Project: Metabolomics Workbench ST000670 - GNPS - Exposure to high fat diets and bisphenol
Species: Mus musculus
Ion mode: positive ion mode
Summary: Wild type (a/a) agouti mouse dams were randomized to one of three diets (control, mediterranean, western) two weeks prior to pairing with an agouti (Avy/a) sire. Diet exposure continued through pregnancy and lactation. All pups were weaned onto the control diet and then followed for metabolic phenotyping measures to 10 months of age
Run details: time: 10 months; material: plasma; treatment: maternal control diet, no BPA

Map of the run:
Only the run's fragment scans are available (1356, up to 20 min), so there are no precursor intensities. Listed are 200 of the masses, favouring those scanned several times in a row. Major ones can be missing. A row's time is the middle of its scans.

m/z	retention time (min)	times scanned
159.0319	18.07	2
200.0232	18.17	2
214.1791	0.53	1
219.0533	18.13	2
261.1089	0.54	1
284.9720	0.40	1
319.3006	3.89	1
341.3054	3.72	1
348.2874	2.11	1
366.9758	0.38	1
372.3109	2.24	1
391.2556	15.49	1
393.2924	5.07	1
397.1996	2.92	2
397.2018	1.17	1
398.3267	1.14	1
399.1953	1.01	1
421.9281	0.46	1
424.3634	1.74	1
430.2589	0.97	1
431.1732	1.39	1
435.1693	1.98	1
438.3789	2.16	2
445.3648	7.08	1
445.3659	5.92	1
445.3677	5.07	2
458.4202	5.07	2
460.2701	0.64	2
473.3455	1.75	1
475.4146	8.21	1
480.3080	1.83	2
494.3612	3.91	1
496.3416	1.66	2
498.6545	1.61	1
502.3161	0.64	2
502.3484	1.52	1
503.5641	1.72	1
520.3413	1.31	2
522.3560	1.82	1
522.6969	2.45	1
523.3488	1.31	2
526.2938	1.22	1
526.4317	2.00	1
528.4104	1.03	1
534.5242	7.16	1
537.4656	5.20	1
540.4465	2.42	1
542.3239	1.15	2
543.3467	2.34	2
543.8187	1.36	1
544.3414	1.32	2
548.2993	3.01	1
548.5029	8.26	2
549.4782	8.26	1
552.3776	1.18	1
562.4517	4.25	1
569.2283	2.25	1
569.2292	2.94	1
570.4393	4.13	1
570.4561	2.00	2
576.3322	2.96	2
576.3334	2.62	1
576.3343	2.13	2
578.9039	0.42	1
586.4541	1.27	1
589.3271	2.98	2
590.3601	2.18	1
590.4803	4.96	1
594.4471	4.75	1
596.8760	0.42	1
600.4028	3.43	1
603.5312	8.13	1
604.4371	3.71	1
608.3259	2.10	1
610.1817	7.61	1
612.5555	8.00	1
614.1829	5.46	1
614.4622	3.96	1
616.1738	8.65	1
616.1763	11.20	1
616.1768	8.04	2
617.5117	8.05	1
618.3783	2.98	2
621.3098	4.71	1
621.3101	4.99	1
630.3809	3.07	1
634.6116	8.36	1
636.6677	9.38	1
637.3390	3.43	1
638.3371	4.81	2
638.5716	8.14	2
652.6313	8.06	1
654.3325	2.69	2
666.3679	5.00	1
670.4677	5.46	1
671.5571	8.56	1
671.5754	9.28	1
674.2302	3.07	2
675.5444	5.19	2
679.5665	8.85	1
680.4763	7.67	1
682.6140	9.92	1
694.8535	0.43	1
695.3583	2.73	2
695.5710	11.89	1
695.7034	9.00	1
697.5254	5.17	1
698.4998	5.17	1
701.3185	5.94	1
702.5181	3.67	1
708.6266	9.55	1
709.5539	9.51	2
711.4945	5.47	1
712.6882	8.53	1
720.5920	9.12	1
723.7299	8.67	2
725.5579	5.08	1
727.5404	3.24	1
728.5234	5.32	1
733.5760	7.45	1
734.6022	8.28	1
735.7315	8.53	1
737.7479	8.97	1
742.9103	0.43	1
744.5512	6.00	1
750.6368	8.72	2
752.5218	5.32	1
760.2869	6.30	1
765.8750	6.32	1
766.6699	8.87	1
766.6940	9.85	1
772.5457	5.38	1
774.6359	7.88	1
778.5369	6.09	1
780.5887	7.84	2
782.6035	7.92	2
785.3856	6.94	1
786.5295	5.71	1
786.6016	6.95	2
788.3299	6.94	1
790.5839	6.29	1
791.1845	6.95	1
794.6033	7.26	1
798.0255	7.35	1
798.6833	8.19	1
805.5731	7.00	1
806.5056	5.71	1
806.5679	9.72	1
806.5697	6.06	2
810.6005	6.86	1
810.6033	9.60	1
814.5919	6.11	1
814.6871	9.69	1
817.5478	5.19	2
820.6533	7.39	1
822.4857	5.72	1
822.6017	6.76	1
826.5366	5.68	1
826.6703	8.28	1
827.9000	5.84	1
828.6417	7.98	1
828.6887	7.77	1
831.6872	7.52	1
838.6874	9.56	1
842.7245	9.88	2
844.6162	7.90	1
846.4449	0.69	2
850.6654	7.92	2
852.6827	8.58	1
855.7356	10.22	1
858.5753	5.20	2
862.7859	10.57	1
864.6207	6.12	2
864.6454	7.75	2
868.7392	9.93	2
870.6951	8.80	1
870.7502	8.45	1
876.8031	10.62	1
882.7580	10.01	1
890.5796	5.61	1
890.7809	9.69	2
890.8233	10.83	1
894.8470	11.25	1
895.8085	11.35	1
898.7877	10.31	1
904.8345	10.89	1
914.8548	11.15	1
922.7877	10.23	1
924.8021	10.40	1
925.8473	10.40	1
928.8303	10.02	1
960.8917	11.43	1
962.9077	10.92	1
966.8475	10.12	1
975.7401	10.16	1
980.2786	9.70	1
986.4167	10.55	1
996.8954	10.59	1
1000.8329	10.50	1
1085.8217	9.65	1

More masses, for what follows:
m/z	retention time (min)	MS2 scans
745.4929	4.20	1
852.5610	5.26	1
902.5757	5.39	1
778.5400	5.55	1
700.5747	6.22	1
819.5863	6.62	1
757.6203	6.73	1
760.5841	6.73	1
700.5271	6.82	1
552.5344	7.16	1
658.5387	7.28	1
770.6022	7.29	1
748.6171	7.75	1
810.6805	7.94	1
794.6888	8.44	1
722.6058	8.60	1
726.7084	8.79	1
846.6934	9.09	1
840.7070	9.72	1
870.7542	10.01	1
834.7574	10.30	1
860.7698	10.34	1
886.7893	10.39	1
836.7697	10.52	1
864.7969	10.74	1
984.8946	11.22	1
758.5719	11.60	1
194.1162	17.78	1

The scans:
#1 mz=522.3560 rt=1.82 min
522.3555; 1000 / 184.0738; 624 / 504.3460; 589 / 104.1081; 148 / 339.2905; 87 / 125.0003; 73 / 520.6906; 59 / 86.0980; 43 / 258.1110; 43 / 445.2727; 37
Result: lysophosphatidylcholine; LPC 18:1; C26H52NO7P; [M+H]+. The chain is known only by its carbons and double bonds.
Peak formulas, by exact mass: 104.1081 C5H14NO+; 125.0003 C2H6O4P+; 184.0738 C5H15NO4P+; 339.2905 C21H39O3+; 445.2727 C23H42O6P+; 504.3460 C26H51NO6P+; 522.3555 C26H53NO7P+ (precursor)

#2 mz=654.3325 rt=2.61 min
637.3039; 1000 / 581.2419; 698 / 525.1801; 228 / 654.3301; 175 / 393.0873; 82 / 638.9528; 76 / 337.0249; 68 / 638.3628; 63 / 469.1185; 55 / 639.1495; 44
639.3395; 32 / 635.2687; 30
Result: Tentatively CC(C)(C)c1ccc(OP2(=O)OCC3(CO2)COP(=O)(Oc2ccc(C(C)(C)C)cc2C(C)(C)C)OC3)c(C(C)(C)C)c1 (C33H50O8P2, [M+NH4]+). Confidence 0.63.
Peak formulas, by exact mass: 393.0873 C15H23O8P2+; 469.1185 C21H27O8P2+; 525.1801 C25H35O8P2+; 581.2419 C29H43O8P2+; 637.3039 C33H51O8P2+; 654.3301 C33H54NO8P2+ (precursor)
Chance of each structure for C33H50O8P2 [M+NH4]+: 0.63 CC(C)(C)c1ccc(OP2(=O)OCC3(CO2)COP(=O)(Oc2ccc(C(C)(C)C)cc2C(C)(C)C)OC3)c(C(C)(C)C)c1; 0.37 not listed

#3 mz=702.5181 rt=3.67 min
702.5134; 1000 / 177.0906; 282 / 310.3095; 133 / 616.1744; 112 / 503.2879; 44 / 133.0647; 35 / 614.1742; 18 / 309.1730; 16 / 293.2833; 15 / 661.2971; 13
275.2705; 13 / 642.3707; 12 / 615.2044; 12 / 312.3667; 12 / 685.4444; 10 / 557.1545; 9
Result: Soblidotin, CCC(C)C(C(CC(=O)N1CCCC1C(OC)C(C)C(=O)NCCc1ccccc1)OC)N(C)C(=O)C(NC(=O)C(C(C)C)N(C)C)C(C)C or a close isomer (C39H67N5O6, [M+H]+). Confidence 0.95.
Peak formulas, by exact mass: 133.0647 C9H9O+; 177.0906 C11H13O2+; 275.2705 C15H35N2O2+; 293.2833 C20H37O+; 310.3095 C20H40NO+; 503.2879 C26H39N4O6+; 702.5134 C39H68N5O6+ (precursor)
Chance of each structure for C39H67N5O6 [M+H]+: 0.22 Soblidotin, CCC(C)C(C(CC(=O)N1CCCC1C(OC)C(C)C(=O)NCCc1ccccc1)OC)N(C)C(=O)C(NC(=O)C(C(C)C)N(C)C)C(C)C; 0.78 not listed

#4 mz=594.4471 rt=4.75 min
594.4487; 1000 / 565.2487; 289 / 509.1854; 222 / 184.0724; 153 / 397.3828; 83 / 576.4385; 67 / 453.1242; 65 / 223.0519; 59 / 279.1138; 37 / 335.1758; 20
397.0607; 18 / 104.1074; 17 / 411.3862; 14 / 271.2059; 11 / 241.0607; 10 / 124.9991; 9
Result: LPC 23:0, C31H64NO7P, [M+H]+; lysophosphatidylcholine by its class-specific fragments.
Peak formulas, by exact mass: 104.1074 C5H14NO+; 184.0724 C5H15NO4P+; 223.0519 C11H12O3P+; 279.1138 C15H20O3P+; 397.3828 C29H49+; 576.4385 C31H63NO6P+; 594.4487 C31H65NO7P+ (precursor)

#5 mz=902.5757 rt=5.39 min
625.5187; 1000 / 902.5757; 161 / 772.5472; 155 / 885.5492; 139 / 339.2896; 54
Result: PI 38:5, C47H81O13P, [M+NH4]+; phosphatidylinositol by its class-specific fragments. Sum composition; the individual chains are not resolved.
Peak formulas, by exact mass: 339.2896 C21H39O3+; 772.5472 C42H79NO9P+; 885.5492 C47H82O13P+; 902.5757 C47H85NO13P+ (precursor)

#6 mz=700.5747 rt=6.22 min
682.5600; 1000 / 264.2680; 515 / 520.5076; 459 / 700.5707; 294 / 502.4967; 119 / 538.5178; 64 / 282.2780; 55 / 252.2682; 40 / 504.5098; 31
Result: Lipid: HexCer 18:1;O2/16:0 (C40H77NO8, [M+H]+).
Peak formulas, by exact mass: 252.2682 C17H34N+; 264.2680 C18H34N+; 282.2780 C18H36NO+; 502.4967 C34H64NO+; 520.5076 C34H66NO2+; 538.5178 C34H68NO3+; 682.5600 C40H76NO7+; 700.5707 C40H78NO8+ (precursor)

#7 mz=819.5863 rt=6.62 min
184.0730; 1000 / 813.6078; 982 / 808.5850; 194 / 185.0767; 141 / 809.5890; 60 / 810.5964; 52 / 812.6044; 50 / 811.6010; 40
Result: Likely the lipid PS 37:2 (C43H80NO10P, [M+NH4]+).

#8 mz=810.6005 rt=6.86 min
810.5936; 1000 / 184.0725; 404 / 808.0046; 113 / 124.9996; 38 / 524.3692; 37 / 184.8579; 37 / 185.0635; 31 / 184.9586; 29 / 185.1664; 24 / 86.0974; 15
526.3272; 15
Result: Fragments are those of a phosphatidylcholine. Mass fits PC 38:4, C46H84NO8P, as [M+H]+.
Peak formulas, by exact mass: 124.9996 C2H6O4P+; 184.0725 C5H15NO4P+; 524.3692 C26H55NO7P+; 810.5936 C46H85NO8P+ (precursor)

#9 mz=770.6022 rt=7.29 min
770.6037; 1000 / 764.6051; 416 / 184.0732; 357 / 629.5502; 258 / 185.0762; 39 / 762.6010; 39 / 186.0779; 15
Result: ether phosphatidylcholine; PC O-36:3; C44H84NO7P; [M+H]+. Sum composition; the individual chains are not resolved.
Peak formulas, by exact mass: 184.0732 C5H15NO4P+; 629.5502 C41H73O4+; 770.6037 C44H85NO7P+ (precursor)

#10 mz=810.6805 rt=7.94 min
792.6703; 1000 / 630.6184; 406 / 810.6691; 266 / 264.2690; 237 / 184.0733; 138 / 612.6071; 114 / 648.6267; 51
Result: Tentatively the lipid HexCer 42:2;O2 (C48H91NO8, [M+H]+). Confidence 0.55.
Peak formulas, by exact mass: 264.2690 C18H34N+; 612.6071 C42H78NO+; 630.6184 C42H80NO2+; 648.6267 C42H82NO3+; 792.6703 C48H90NO7+

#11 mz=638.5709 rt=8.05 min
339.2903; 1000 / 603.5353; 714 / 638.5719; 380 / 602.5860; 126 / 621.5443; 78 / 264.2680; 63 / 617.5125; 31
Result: DG 18:1_18:1, C39H72O5, [M+NH4]+; diacylglycerol by its class-specific fragments.
Peak formulas, by exact mass: 264.2680 C18H34N+; 339.2903 C21H39O3+; 603.5353 C39H71O4+; 621.5443 C39H73O5+; 638.5719 C39H76NO5+ (precursor)

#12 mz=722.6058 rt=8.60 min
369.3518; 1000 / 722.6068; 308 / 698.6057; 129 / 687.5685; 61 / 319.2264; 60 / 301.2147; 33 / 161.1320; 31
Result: [M+NH4]+ of CE 20:4;O2, C47H76O4. Confidence 0.92.
Peak formulas, by exact mass: 319.2264 C20H31O3+; 369.3518 C27H45+; 687.5685 C47H75O3+; 722.6068 C47H80NO4+ (precursor)

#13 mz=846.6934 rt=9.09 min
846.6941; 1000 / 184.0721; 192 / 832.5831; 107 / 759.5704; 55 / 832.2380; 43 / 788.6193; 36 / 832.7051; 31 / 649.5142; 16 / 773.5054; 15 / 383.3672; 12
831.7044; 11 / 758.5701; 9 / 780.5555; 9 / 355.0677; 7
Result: [M+H]+ of PC 40:0, C48H96NO8P (rule-based lipid annotation). Sum composition; the individual chains are not resolved.
Peak formulas, by exact mass: 184.0721 C5H15NO4P+; 383.3672 C28H47+; 649.5142 C36H74O7P+; 788.6193 C44H87NO8P+; 846.6941 C48H97NO8P+ (precursor)

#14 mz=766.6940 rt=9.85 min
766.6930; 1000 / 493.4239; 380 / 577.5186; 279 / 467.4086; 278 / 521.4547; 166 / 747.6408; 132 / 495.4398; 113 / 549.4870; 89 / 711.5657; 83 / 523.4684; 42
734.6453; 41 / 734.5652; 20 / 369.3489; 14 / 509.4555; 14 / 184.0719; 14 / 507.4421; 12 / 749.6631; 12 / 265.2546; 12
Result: Lipid: TG 44:1 (C47H88O6, [M+NH4]+).
Peak formulas, by exact mass: 467.4086 C29H55O4+; 493.4239 C31H57O4+; 495.4398 C31H59O4+; 521.4547 C33H61O4+; 523.4684 C33H63O4+; 549.4870 C35H65O4+; 577.5186 C37H69O4+; 766.6930 C47H92NO6+ (precursor)

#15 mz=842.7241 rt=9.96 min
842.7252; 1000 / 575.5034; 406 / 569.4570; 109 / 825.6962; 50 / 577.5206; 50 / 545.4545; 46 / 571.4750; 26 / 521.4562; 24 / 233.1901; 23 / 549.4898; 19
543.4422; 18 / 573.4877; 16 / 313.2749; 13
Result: [M+NH4]+ of TG 50:5, C53H92O6 (rule-based lipid annotation). Sum composition; the individual chains are not resolved.
Peak formulas, by exact mass: 233.1901 C16H25O+; 521.4562 C33H61O4+; 543.4422 C35H59O4+; 545.4545 C35H61O4+; 549.4898 C35H65O4+; 569.4570 C37H61O4+; 571.4750 C37H63O4+; 575.5034 C37H67O4+; 577.5206 C37H69O4+; 825.6962 C53H93O6+; 842.7252 C53H96NO6+ (precursor)

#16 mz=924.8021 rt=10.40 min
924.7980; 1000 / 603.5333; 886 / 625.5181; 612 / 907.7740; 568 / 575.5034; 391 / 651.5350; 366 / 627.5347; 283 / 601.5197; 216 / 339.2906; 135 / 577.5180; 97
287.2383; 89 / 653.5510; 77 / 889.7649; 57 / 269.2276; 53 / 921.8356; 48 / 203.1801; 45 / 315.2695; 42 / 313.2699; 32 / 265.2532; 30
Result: Level 3: TG 56:6 | C59H102O6 | [M+NH4]+. Only the total of carbons and double bonds is known.
Peak formulas, by exact mass: 203.1801 C15H23+; 269.2276 C20H29+; 287.2383 C20H31O+; 315.2695 C22H35O+; 339.2906 C21H39O3+; 575.5034 C37H67O4+; 577.5180 C37H69O4+; 601.5197 C39H69O4+; 603.5333 C39H71O4+; 625.5181 C41H69O4+; 627.5347 C41H71O4+; 651.5350 C43H71O4+; 653.5510 C43H73O4+; 889.7649 C59H101O5+; 907.7740 C59H103O6+; 924.7980 C59H106NO6+ (precursor)

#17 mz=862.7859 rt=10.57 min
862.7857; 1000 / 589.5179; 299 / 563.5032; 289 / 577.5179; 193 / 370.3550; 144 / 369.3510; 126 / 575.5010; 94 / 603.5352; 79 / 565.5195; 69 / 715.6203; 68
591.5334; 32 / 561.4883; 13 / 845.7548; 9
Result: [M+NH4]+ of TG 51:2, C54H100O6 (rule-based lipid annotation). Sum composition; the individual chains are not resolved.
Peak formulas, by exact mass: 369.3510 C27H45+; 561.4883 C36H65O4+; 563.5032 C36H67O4+; 565.5195 C36H69O4+; 575.5010 C37H67O4+; 577.5179 C37H69O4+; 589.5179 C38H69O4+; 591.5334 C38H71O4+; 603.5352 C39H71O4+; 862.7857 C54H104NO6+ (precursor)

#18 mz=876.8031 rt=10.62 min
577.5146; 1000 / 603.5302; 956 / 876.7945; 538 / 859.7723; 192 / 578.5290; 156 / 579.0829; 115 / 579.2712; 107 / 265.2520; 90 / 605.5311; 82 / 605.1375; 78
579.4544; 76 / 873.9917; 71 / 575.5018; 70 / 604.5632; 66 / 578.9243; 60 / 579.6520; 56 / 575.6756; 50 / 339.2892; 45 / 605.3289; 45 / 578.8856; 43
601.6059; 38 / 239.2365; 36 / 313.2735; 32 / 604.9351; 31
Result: Level 3: TG 52:2 | C55H102O6 | [M+NH4]+. Sum composition; the individual chains are not resolved.
Peak formulas, by exact mass: 265.2520 C18H33O+; 339.2892 C21H39O3+; 575.5018 C37H67O4+; 577.5146 C37H69O4+; 603.5302 C39H71O4+; 604.5632 C39H74NO3+; 859.7723 C55H103O6+; 876.7945 C55H106NO6+ (precursor)

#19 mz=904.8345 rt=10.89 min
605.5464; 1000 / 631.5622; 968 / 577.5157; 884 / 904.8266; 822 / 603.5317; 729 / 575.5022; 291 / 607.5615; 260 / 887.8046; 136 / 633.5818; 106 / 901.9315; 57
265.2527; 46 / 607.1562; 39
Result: Lipid: TG 54:2 (C57H106O6, [M+NH4]+).
Peak formulas, by exact mass: 265.2527 C18H33O+; 575.5022 C37H67O4+; 577.5157 C37H69O4+; 603.5317 C39H71O4+; 605.5464 C39H73O4+; 607.5615 C39H75O4+; 631.5622 C41H75O4+; 633.5818 C41H77O4+; 887.8046 C57H107O6+; 904.8266 C57H110NO6+ (precursor)

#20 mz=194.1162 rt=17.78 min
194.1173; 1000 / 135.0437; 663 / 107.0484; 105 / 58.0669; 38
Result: Tentatively (4-carboxyphenyl)methyl-trimethylazanium, C[N+](C)(C)Cc1ccc(C(=O)O)cc1 (C11H16NO2, [M]+). Confidence 0.57.
Peak formulas, by exact mass: 107.0484 C7H7O+; 135.0437 C8H7O2+; 194.1173 C11H16NO2+ (precursor)
Chance of each structure for C11H16NO2 [M]+: 0.57 (4-carboxyphenyl)methyl-trimethylazanium, C[N+](C)(C)Cc1ccc(C(=O)O)cc1; 0.06 (3-carboxyphenyl)methyl-trimethylazanium, C[N+](C)(C)Cc1cccc(C(=O)O)c1; 0.37 not listed

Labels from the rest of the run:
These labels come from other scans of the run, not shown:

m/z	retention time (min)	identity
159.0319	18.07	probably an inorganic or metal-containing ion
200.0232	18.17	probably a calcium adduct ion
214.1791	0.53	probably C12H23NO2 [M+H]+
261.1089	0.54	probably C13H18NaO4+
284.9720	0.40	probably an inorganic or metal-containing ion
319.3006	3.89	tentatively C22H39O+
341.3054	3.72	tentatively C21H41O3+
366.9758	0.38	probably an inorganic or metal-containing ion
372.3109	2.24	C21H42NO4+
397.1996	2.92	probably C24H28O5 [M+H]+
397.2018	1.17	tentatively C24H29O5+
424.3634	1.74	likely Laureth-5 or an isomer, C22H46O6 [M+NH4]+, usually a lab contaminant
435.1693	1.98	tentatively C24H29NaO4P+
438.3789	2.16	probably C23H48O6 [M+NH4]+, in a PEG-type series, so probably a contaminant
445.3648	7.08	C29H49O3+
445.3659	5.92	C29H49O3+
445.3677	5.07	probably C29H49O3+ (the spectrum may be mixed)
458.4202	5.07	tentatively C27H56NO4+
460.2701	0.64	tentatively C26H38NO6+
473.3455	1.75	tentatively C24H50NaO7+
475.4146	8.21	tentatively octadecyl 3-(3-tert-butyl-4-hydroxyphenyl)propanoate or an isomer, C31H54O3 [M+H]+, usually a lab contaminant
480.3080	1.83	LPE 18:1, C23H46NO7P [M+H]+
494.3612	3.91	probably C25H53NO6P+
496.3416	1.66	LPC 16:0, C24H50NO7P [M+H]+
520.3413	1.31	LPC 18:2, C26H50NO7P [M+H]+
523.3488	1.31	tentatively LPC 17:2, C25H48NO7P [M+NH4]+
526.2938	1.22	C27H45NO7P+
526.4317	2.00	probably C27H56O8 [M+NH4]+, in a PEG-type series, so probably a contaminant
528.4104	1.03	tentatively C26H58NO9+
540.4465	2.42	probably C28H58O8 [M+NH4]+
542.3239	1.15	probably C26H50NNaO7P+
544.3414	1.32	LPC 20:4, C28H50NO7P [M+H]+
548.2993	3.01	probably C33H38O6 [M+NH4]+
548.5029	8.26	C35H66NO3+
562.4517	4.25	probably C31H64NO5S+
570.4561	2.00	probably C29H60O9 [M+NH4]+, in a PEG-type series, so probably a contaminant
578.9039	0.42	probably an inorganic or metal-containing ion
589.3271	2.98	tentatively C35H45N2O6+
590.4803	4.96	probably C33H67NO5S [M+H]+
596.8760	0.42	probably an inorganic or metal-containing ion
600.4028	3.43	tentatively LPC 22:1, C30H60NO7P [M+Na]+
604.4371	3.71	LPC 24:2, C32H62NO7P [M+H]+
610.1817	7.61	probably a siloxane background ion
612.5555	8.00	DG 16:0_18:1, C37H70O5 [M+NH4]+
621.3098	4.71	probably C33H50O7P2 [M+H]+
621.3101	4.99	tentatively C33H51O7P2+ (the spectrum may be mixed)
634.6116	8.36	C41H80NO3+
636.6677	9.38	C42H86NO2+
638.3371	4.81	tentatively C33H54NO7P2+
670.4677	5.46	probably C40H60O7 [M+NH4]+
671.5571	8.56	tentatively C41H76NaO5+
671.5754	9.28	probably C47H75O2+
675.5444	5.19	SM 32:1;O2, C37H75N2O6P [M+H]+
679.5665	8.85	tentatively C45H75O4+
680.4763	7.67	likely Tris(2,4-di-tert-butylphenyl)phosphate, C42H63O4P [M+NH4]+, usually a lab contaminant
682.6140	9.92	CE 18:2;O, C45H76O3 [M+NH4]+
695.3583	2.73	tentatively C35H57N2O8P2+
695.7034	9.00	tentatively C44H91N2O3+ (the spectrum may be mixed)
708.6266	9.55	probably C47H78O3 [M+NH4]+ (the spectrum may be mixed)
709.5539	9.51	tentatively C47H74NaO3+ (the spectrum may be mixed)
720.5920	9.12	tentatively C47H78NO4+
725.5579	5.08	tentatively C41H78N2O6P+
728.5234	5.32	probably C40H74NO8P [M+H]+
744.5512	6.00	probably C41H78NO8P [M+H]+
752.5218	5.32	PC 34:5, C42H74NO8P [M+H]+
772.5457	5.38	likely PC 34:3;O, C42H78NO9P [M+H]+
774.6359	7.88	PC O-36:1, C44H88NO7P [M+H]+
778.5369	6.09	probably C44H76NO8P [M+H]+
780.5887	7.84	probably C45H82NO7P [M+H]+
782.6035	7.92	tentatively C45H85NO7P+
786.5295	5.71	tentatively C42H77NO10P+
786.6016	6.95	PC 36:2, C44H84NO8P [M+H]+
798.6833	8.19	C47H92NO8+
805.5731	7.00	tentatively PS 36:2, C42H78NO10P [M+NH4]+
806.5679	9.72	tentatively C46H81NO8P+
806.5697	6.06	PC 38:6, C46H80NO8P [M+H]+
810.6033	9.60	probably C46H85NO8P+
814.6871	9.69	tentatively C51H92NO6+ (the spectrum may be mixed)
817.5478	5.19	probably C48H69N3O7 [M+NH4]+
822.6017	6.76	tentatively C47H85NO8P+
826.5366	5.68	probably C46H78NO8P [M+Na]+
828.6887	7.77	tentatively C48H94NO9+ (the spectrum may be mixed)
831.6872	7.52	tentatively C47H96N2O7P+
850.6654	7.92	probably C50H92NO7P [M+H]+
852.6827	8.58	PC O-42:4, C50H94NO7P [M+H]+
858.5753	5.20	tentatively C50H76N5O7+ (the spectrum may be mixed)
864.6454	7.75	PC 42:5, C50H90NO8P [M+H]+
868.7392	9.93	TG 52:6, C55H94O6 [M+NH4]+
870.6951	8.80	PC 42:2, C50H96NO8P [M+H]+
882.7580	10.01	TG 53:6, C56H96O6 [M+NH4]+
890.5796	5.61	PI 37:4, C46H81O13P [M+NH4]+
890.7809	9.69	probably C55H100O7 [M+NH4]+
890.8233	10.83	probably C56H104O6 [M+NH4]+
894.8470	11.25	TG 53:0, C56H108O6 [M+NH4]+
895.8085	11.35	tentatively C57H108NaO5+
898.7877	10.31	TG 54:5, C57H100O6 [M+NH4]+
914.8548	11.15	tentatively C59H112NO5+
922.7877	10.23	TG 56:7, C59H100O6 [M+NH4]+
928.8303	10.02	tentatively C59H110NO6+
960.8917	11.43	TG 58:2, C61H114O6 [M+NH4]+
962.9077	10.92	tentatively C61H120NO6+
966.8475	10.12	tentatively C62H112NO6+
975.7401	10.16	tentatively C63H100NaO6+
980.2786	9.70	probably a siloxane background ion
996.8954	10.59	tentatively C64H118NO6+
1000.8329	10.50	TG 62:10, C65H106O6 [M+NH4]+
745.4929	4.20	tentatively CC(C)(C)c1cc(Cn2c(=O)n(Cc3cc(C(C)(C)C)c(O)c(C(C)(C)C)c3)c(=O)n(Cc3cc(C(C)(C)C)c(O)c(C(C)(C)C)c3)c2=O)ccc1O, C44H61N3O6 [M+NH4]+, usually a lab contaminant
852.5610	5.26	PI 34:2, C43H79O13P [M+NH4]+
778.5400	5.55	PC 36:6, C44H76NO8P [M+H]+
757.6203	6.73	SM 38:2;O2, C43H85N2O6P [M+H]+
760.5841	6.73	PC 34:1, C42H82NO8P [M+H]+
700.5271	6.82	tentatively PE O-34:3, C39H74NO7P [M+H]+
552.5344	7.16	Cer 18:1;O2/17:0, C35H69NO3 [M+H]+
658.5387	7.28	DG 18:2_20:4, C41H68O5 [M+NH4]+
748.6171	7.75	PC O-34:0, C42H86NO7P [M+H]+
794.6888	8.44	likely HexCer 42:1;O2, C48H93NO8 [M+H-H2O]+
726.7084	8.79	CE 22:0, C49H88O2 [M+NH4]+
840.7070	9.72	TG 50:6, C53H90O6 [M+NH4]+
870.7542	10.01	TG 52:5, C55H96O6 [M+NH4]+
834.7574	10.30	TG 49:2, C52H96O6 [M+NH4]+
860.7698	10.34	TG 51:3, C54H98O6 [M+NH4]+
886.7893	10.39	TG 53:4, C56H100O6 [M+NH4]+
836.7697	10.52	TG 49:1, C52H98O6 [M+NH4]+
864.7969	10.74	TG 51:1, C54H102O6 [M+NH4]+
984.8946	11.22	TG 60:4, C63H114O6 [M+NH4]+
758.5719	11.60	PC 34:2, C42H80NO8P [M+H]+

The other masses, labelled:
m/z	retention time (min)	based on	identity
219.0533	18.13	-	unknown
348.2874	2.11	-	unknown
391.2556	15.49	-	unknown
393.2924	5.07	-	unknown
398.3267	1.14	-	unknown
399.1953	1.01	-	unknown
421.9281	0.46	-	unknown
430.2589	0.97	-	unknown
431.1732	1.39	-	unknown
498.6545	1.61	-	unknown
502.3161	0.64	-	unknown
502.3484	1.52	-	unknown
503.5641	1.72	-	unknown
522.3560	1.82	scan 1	LPC 18:1, C26H52NO7P [M+H]+
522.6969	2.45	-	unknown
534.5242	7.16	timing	probably [M+H-H2O]+ of the molecule that gives 552.5344 (Cer 18:1;O2/17:0)
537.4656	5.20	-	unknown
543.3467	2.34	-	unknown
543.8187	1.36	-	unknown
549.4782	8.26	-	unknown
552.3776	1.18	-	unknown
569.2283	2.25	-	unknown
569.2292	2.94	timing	probably [M+K]+ of the molecule that gives 548.2993 (C33H38O6)
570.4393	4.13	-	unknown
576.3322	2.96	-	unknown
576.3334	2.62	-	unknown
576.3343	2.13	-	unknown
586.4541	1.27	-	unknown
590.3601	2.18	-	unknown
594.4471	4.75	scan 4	LPC 23:0, C31H64NO7P [M+H]+
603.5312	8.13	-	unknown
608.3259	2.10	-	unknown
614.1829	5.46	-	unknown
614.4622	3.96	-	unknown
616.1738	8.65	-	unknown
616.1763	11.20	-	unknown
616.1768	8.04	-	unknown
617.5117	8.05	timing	probably [M+Na]+ of the molecule that gives 612.5555 (DG 16:0_18:1)
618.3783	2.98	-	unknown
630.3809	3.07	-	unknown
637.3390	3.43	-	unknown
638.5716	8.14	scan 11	DG 18:1_18:1, C39H72O5 [M+NH4]+
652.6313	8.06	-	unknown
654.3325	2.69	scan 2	tentatively CC(C)(C)c1ccc(OP2(=O)OCC3(CO2)COP(=O)(Oc2ccc(C(C)(C)C)cc2C(C)(C)C)OC3)c(C(C)(C)C)c1, C33H50O8P2 [M+NH4]+, usually a lab contaminant
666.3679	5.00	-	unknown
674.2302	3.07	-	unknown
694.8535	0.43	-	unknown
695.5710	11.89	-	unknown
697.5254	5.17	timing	probably [M+Na]+ of the molecule that gives 675.5444 (SM 32:1;O2)
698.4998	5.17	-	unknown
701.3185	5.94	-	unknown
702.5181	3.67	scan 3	Soblidotin or an isomer, C39H67N5O6 [M+H]+
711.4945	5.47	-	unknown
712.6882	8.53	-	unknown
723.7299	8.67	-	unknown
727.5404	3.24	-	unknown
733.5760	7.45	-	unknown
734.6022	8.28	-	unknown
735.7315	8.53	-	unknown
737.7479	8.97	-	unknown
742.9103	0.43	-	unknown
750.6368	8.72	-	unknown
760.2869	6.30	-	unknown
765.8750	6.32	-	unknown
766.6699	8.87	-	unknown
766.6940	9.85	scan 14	TG 44:1, C47H88O6 [M+NH4]+
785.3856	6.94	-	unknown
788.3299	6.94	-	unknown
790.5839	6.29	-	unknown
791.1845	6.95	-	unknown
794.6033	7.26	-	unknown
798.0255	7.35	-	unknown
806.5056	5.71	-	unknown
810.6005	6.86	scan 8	PC 38:4, C46H84NO8P [M+H]+
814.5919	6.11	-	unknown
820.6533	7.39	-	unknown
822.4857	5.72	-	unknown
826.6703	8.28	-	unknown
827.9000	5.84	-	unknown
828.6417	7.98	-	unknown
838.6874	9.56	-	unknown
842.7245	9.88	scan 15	TG 50:5, C53H92O6 [M+NH4]+
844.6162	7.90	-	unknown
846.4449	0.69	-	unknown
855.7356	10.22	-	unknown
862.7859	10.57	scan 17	TG 51:2, C54H100O6 [M+NH4]+
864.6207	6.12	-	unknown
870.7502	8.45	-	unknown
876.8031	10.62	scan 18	TG 52:2, C55H102O6 [M+NH4]+
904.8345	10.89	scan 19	TG 54:2, C57H106O6 [M+NH4]+
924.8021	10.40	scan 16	TG 56:6, C59H102O6 [M+NH4]+
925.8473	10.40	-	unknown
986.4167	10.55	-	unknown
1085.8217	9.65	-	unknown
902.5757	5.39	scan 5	PI 38:5, C47H81O13P [M+NH4]+
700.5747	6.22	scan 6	HexCer 18:1;O2/16:0, C40H77NO8 [M+H]+
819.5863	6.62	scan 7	likely PS 37:2, C43H80NO10P [M+NH4]+
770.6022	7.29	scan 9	PC O-36:3, C44H84NO7P [M+H]+
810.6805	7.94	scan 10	tentatively HexCer 42:2;O2, C48H91NO8 [M+H]+
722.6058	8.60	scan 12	CE 20:4;O2, C47H76O4 [M+NH4]+
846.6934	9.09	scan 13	PC 40:0, C48H96NO8P [M+H]+
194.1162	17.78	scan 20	tentatively (4-carboxyphenyl)methyl-trimethylazanium, C11H16NO2 [M]+, usually a lab contaminant

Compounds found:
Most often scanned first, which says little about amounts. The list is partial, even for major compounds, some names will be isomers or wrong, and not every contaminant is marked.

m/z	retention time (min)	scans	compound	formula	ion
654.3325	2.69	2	tentatively CC(C)(C)c1ccc(OP2(=O)OCC3(CO2)COP(=O)(Oc2ccc(C(C)(C)C)cc2C(C)(C)C)OC3)c(C(C)(C)C)c1, usually a lab contaminant	C33H50O8P2	[M+NH4]+
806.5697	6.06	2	PC 38:6	C46H80NO8P	[M+H]+
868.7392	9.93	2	TG 52:6	C55H94O6	[M+NH4]+
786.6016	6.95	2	PC 36:2	C44H84NO8P	[M+H]+
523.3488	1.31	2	tentatively LPC 17:2	C25H48NO7P	[M+NH4]+
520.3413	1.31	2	LPC 18:2	C26H50NO7P	[M+H]+
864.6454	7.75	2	PC 42:5	C50H90NO8P	[M+H]+
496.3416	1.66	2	LPC 16:0	C24H50NO7P	[M+H]+
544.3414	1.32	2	LPC 20:4	C28H50NO7P	[M+H]+
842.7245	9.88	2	TG 50:5	C53H92O6	[M+NH4]+
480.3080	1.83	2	LPE 18:1	C23H46NO7P	[M+H]+
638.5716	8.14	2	DG 18:1_18:1	C39H72O5	[M+NH4]+
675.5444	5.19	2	SM 32:1;O2	C37H75N2O6P	[M+H]+
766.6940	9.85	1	TG 44:1	C47H88O6	[M+NH4]+
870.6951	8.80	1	PC 42:2	C50H96NO8P	[M+H]+
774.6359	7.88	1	PC O-36:1	C44H88NO7P	[M+H]+
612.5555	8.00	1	DG 16:0_18:1	C37H70O5	[M+NH4]+
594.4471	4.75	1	LPC 23:0	C31H64NO7P	[M+H]+
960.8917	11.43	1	TG 58:2	C61H114O6	[M+NH4]+
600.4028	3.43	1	tentatively LPC 22:1	C30H60NO7P	[M+Na]+
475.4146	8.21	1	tentatively octadecyl 3-(3-tert-butyl-4-hydroxyphenyl)propanoate or an isomer, usually a lab contaminant	C31H54O3	[M+H]+
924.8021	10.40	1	TG 56:6	C59H102O6	[M+NH4]+
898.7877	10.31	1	TG 54:5	C57H100O6	[M+NH4]+
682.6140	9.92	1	CE 18:2;O	C45H76O3	[M+NH4]+
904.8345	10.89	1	TG 54:2	C57H106O6	[M+NH4]+
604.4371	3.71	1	LPC 24:2	C32H62NO7P	[M+H]+
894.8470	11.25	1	TG 53:0	C56H108O6	[M+NH4]+
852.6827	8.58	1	PC O-42:4	C50H94NO7P	[M+H]+
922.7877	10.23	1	TG 56:7	C59H100O6	[M+NH4]+
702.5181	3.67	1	Soblidotin or an isomer	C39H67N5O6	[M+H]+
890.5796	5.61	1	PI 37:4	C46H81O13P	[M+NH4]+
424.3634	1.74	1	likely Laureth-5 or an isomer, usually a lab contaminant	C22H46O6	[M+NH4]+
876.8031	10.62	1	TG 52:2	C55H102O6	[M+NH4]+
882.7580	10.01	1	TG 53:6	C56H96O6	[M+NH4]+
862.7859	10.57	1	TG 51:2	C54H100O6	[M+NH4]+
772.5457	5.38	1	likely PC 34:3;O	C42H78NO9P	[M+H]+
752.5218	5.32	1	PC 34:5	C42H74NO8P	[M+H]+
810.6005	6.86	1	PC 38:4	C46H84NO8P	[M+H]+
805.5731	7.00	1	tentatively PS 36:2	C42H78NO10P	[M+NH4]+
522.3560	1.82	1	LPC 18:1	C26H52NO7P	[M+H]+
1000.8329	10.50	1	TG 62:10	C65H106O6	[M+NH4]+
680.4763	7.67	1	likely Tris(2,4-di-tert-butylphenyl)phosphate, usually a lab contaminant	C42H63O4P	[M+NH4]+
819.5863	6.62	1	likely PS 37:2	C43H80NO10P	[M+NH4]+
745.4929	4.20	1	tentatively CC(C)(C)c1cc(Cn2c(=O)n(Cc3cc(C(C)(C)C)c(O)c(C(C)(C)C)c3)c(=O)n(Cc3cc(C(C)(C)C)c(O)c(C(C)(C)C)c3)c2=O)ccc1O, usually a lab contaminant	C44H61N3O6	[M+NH4]+
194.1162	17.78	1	tentatively (4-carboxyphenyl)methyl-trimethylazanium, usually a lab contaminant	C11H16NO2	[M]+
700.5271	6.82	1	tentatively PE O-34:3	C39H74NO7P	[M+H]+
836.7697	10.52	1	TG 49:1	C52H98O6	[M+NH4]+
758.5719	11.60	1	PC 34:2	C42H80NO8P	[M+H]+
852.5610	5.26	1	PI 34:2	C43H79O13P	[M+NH4]+
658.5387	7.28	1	DG 18:2_20:4	C41H68O5	[M+NH4]+
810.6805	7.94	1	tentatively HexCer 42:2;O2	C48H91NO8	[M+H]+
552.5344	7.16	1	Cer 18:1;O2/17:0	C35H69NO3	[M+H]+
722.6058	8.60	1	CE 20:4;O2	C47H76O4	[M+NH4]+
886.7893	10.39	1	TG 53:4	C56H100O6	[M+NH4]+
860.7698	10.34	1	TG 51:3	C54H98O6	[M+NH4]+
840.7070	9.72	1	TG 50:6	C53H90O6	[M+NH4]+
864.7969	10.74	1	TG 51:1	C54H102O6	[M+NH4]+
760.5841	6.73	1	PC 34:1	C42H82NO8P	[M+H]+
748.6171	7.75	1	PC O-34:0	C42H86NO7P	[M+H]+
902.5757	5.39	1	PI 38:5	C47H81O13P	[M+NH4]+
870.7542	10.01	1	TG 52:5	C55H96O6	[M+NH4]+
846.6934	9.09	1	PC 40:0	C48H96NO8P	[M+H]+
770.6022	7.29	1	PC O-36:3	C44H84NO7P	[M+H]+
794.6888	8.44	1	likely HexCer 42:1;O2	C48H93NO8	[M+H-H2O]+
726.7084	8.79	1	CE 22:0	C49H88O2	[M+NH4]+
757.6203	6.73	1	SM 38:2;O2	C43H85N2O6P	[M+H]+
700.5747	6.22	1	HexCer 18:1;O2/16:0	C40H77NO8	[M+H]+
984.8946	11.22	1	TG 60:4	C63H114O6	[M+NH4]+
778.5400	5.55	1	PC 36:6	C44H76NO8P	[M+H]+
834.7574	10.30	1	TG 49:2	C52H96O6	[M+NH4]+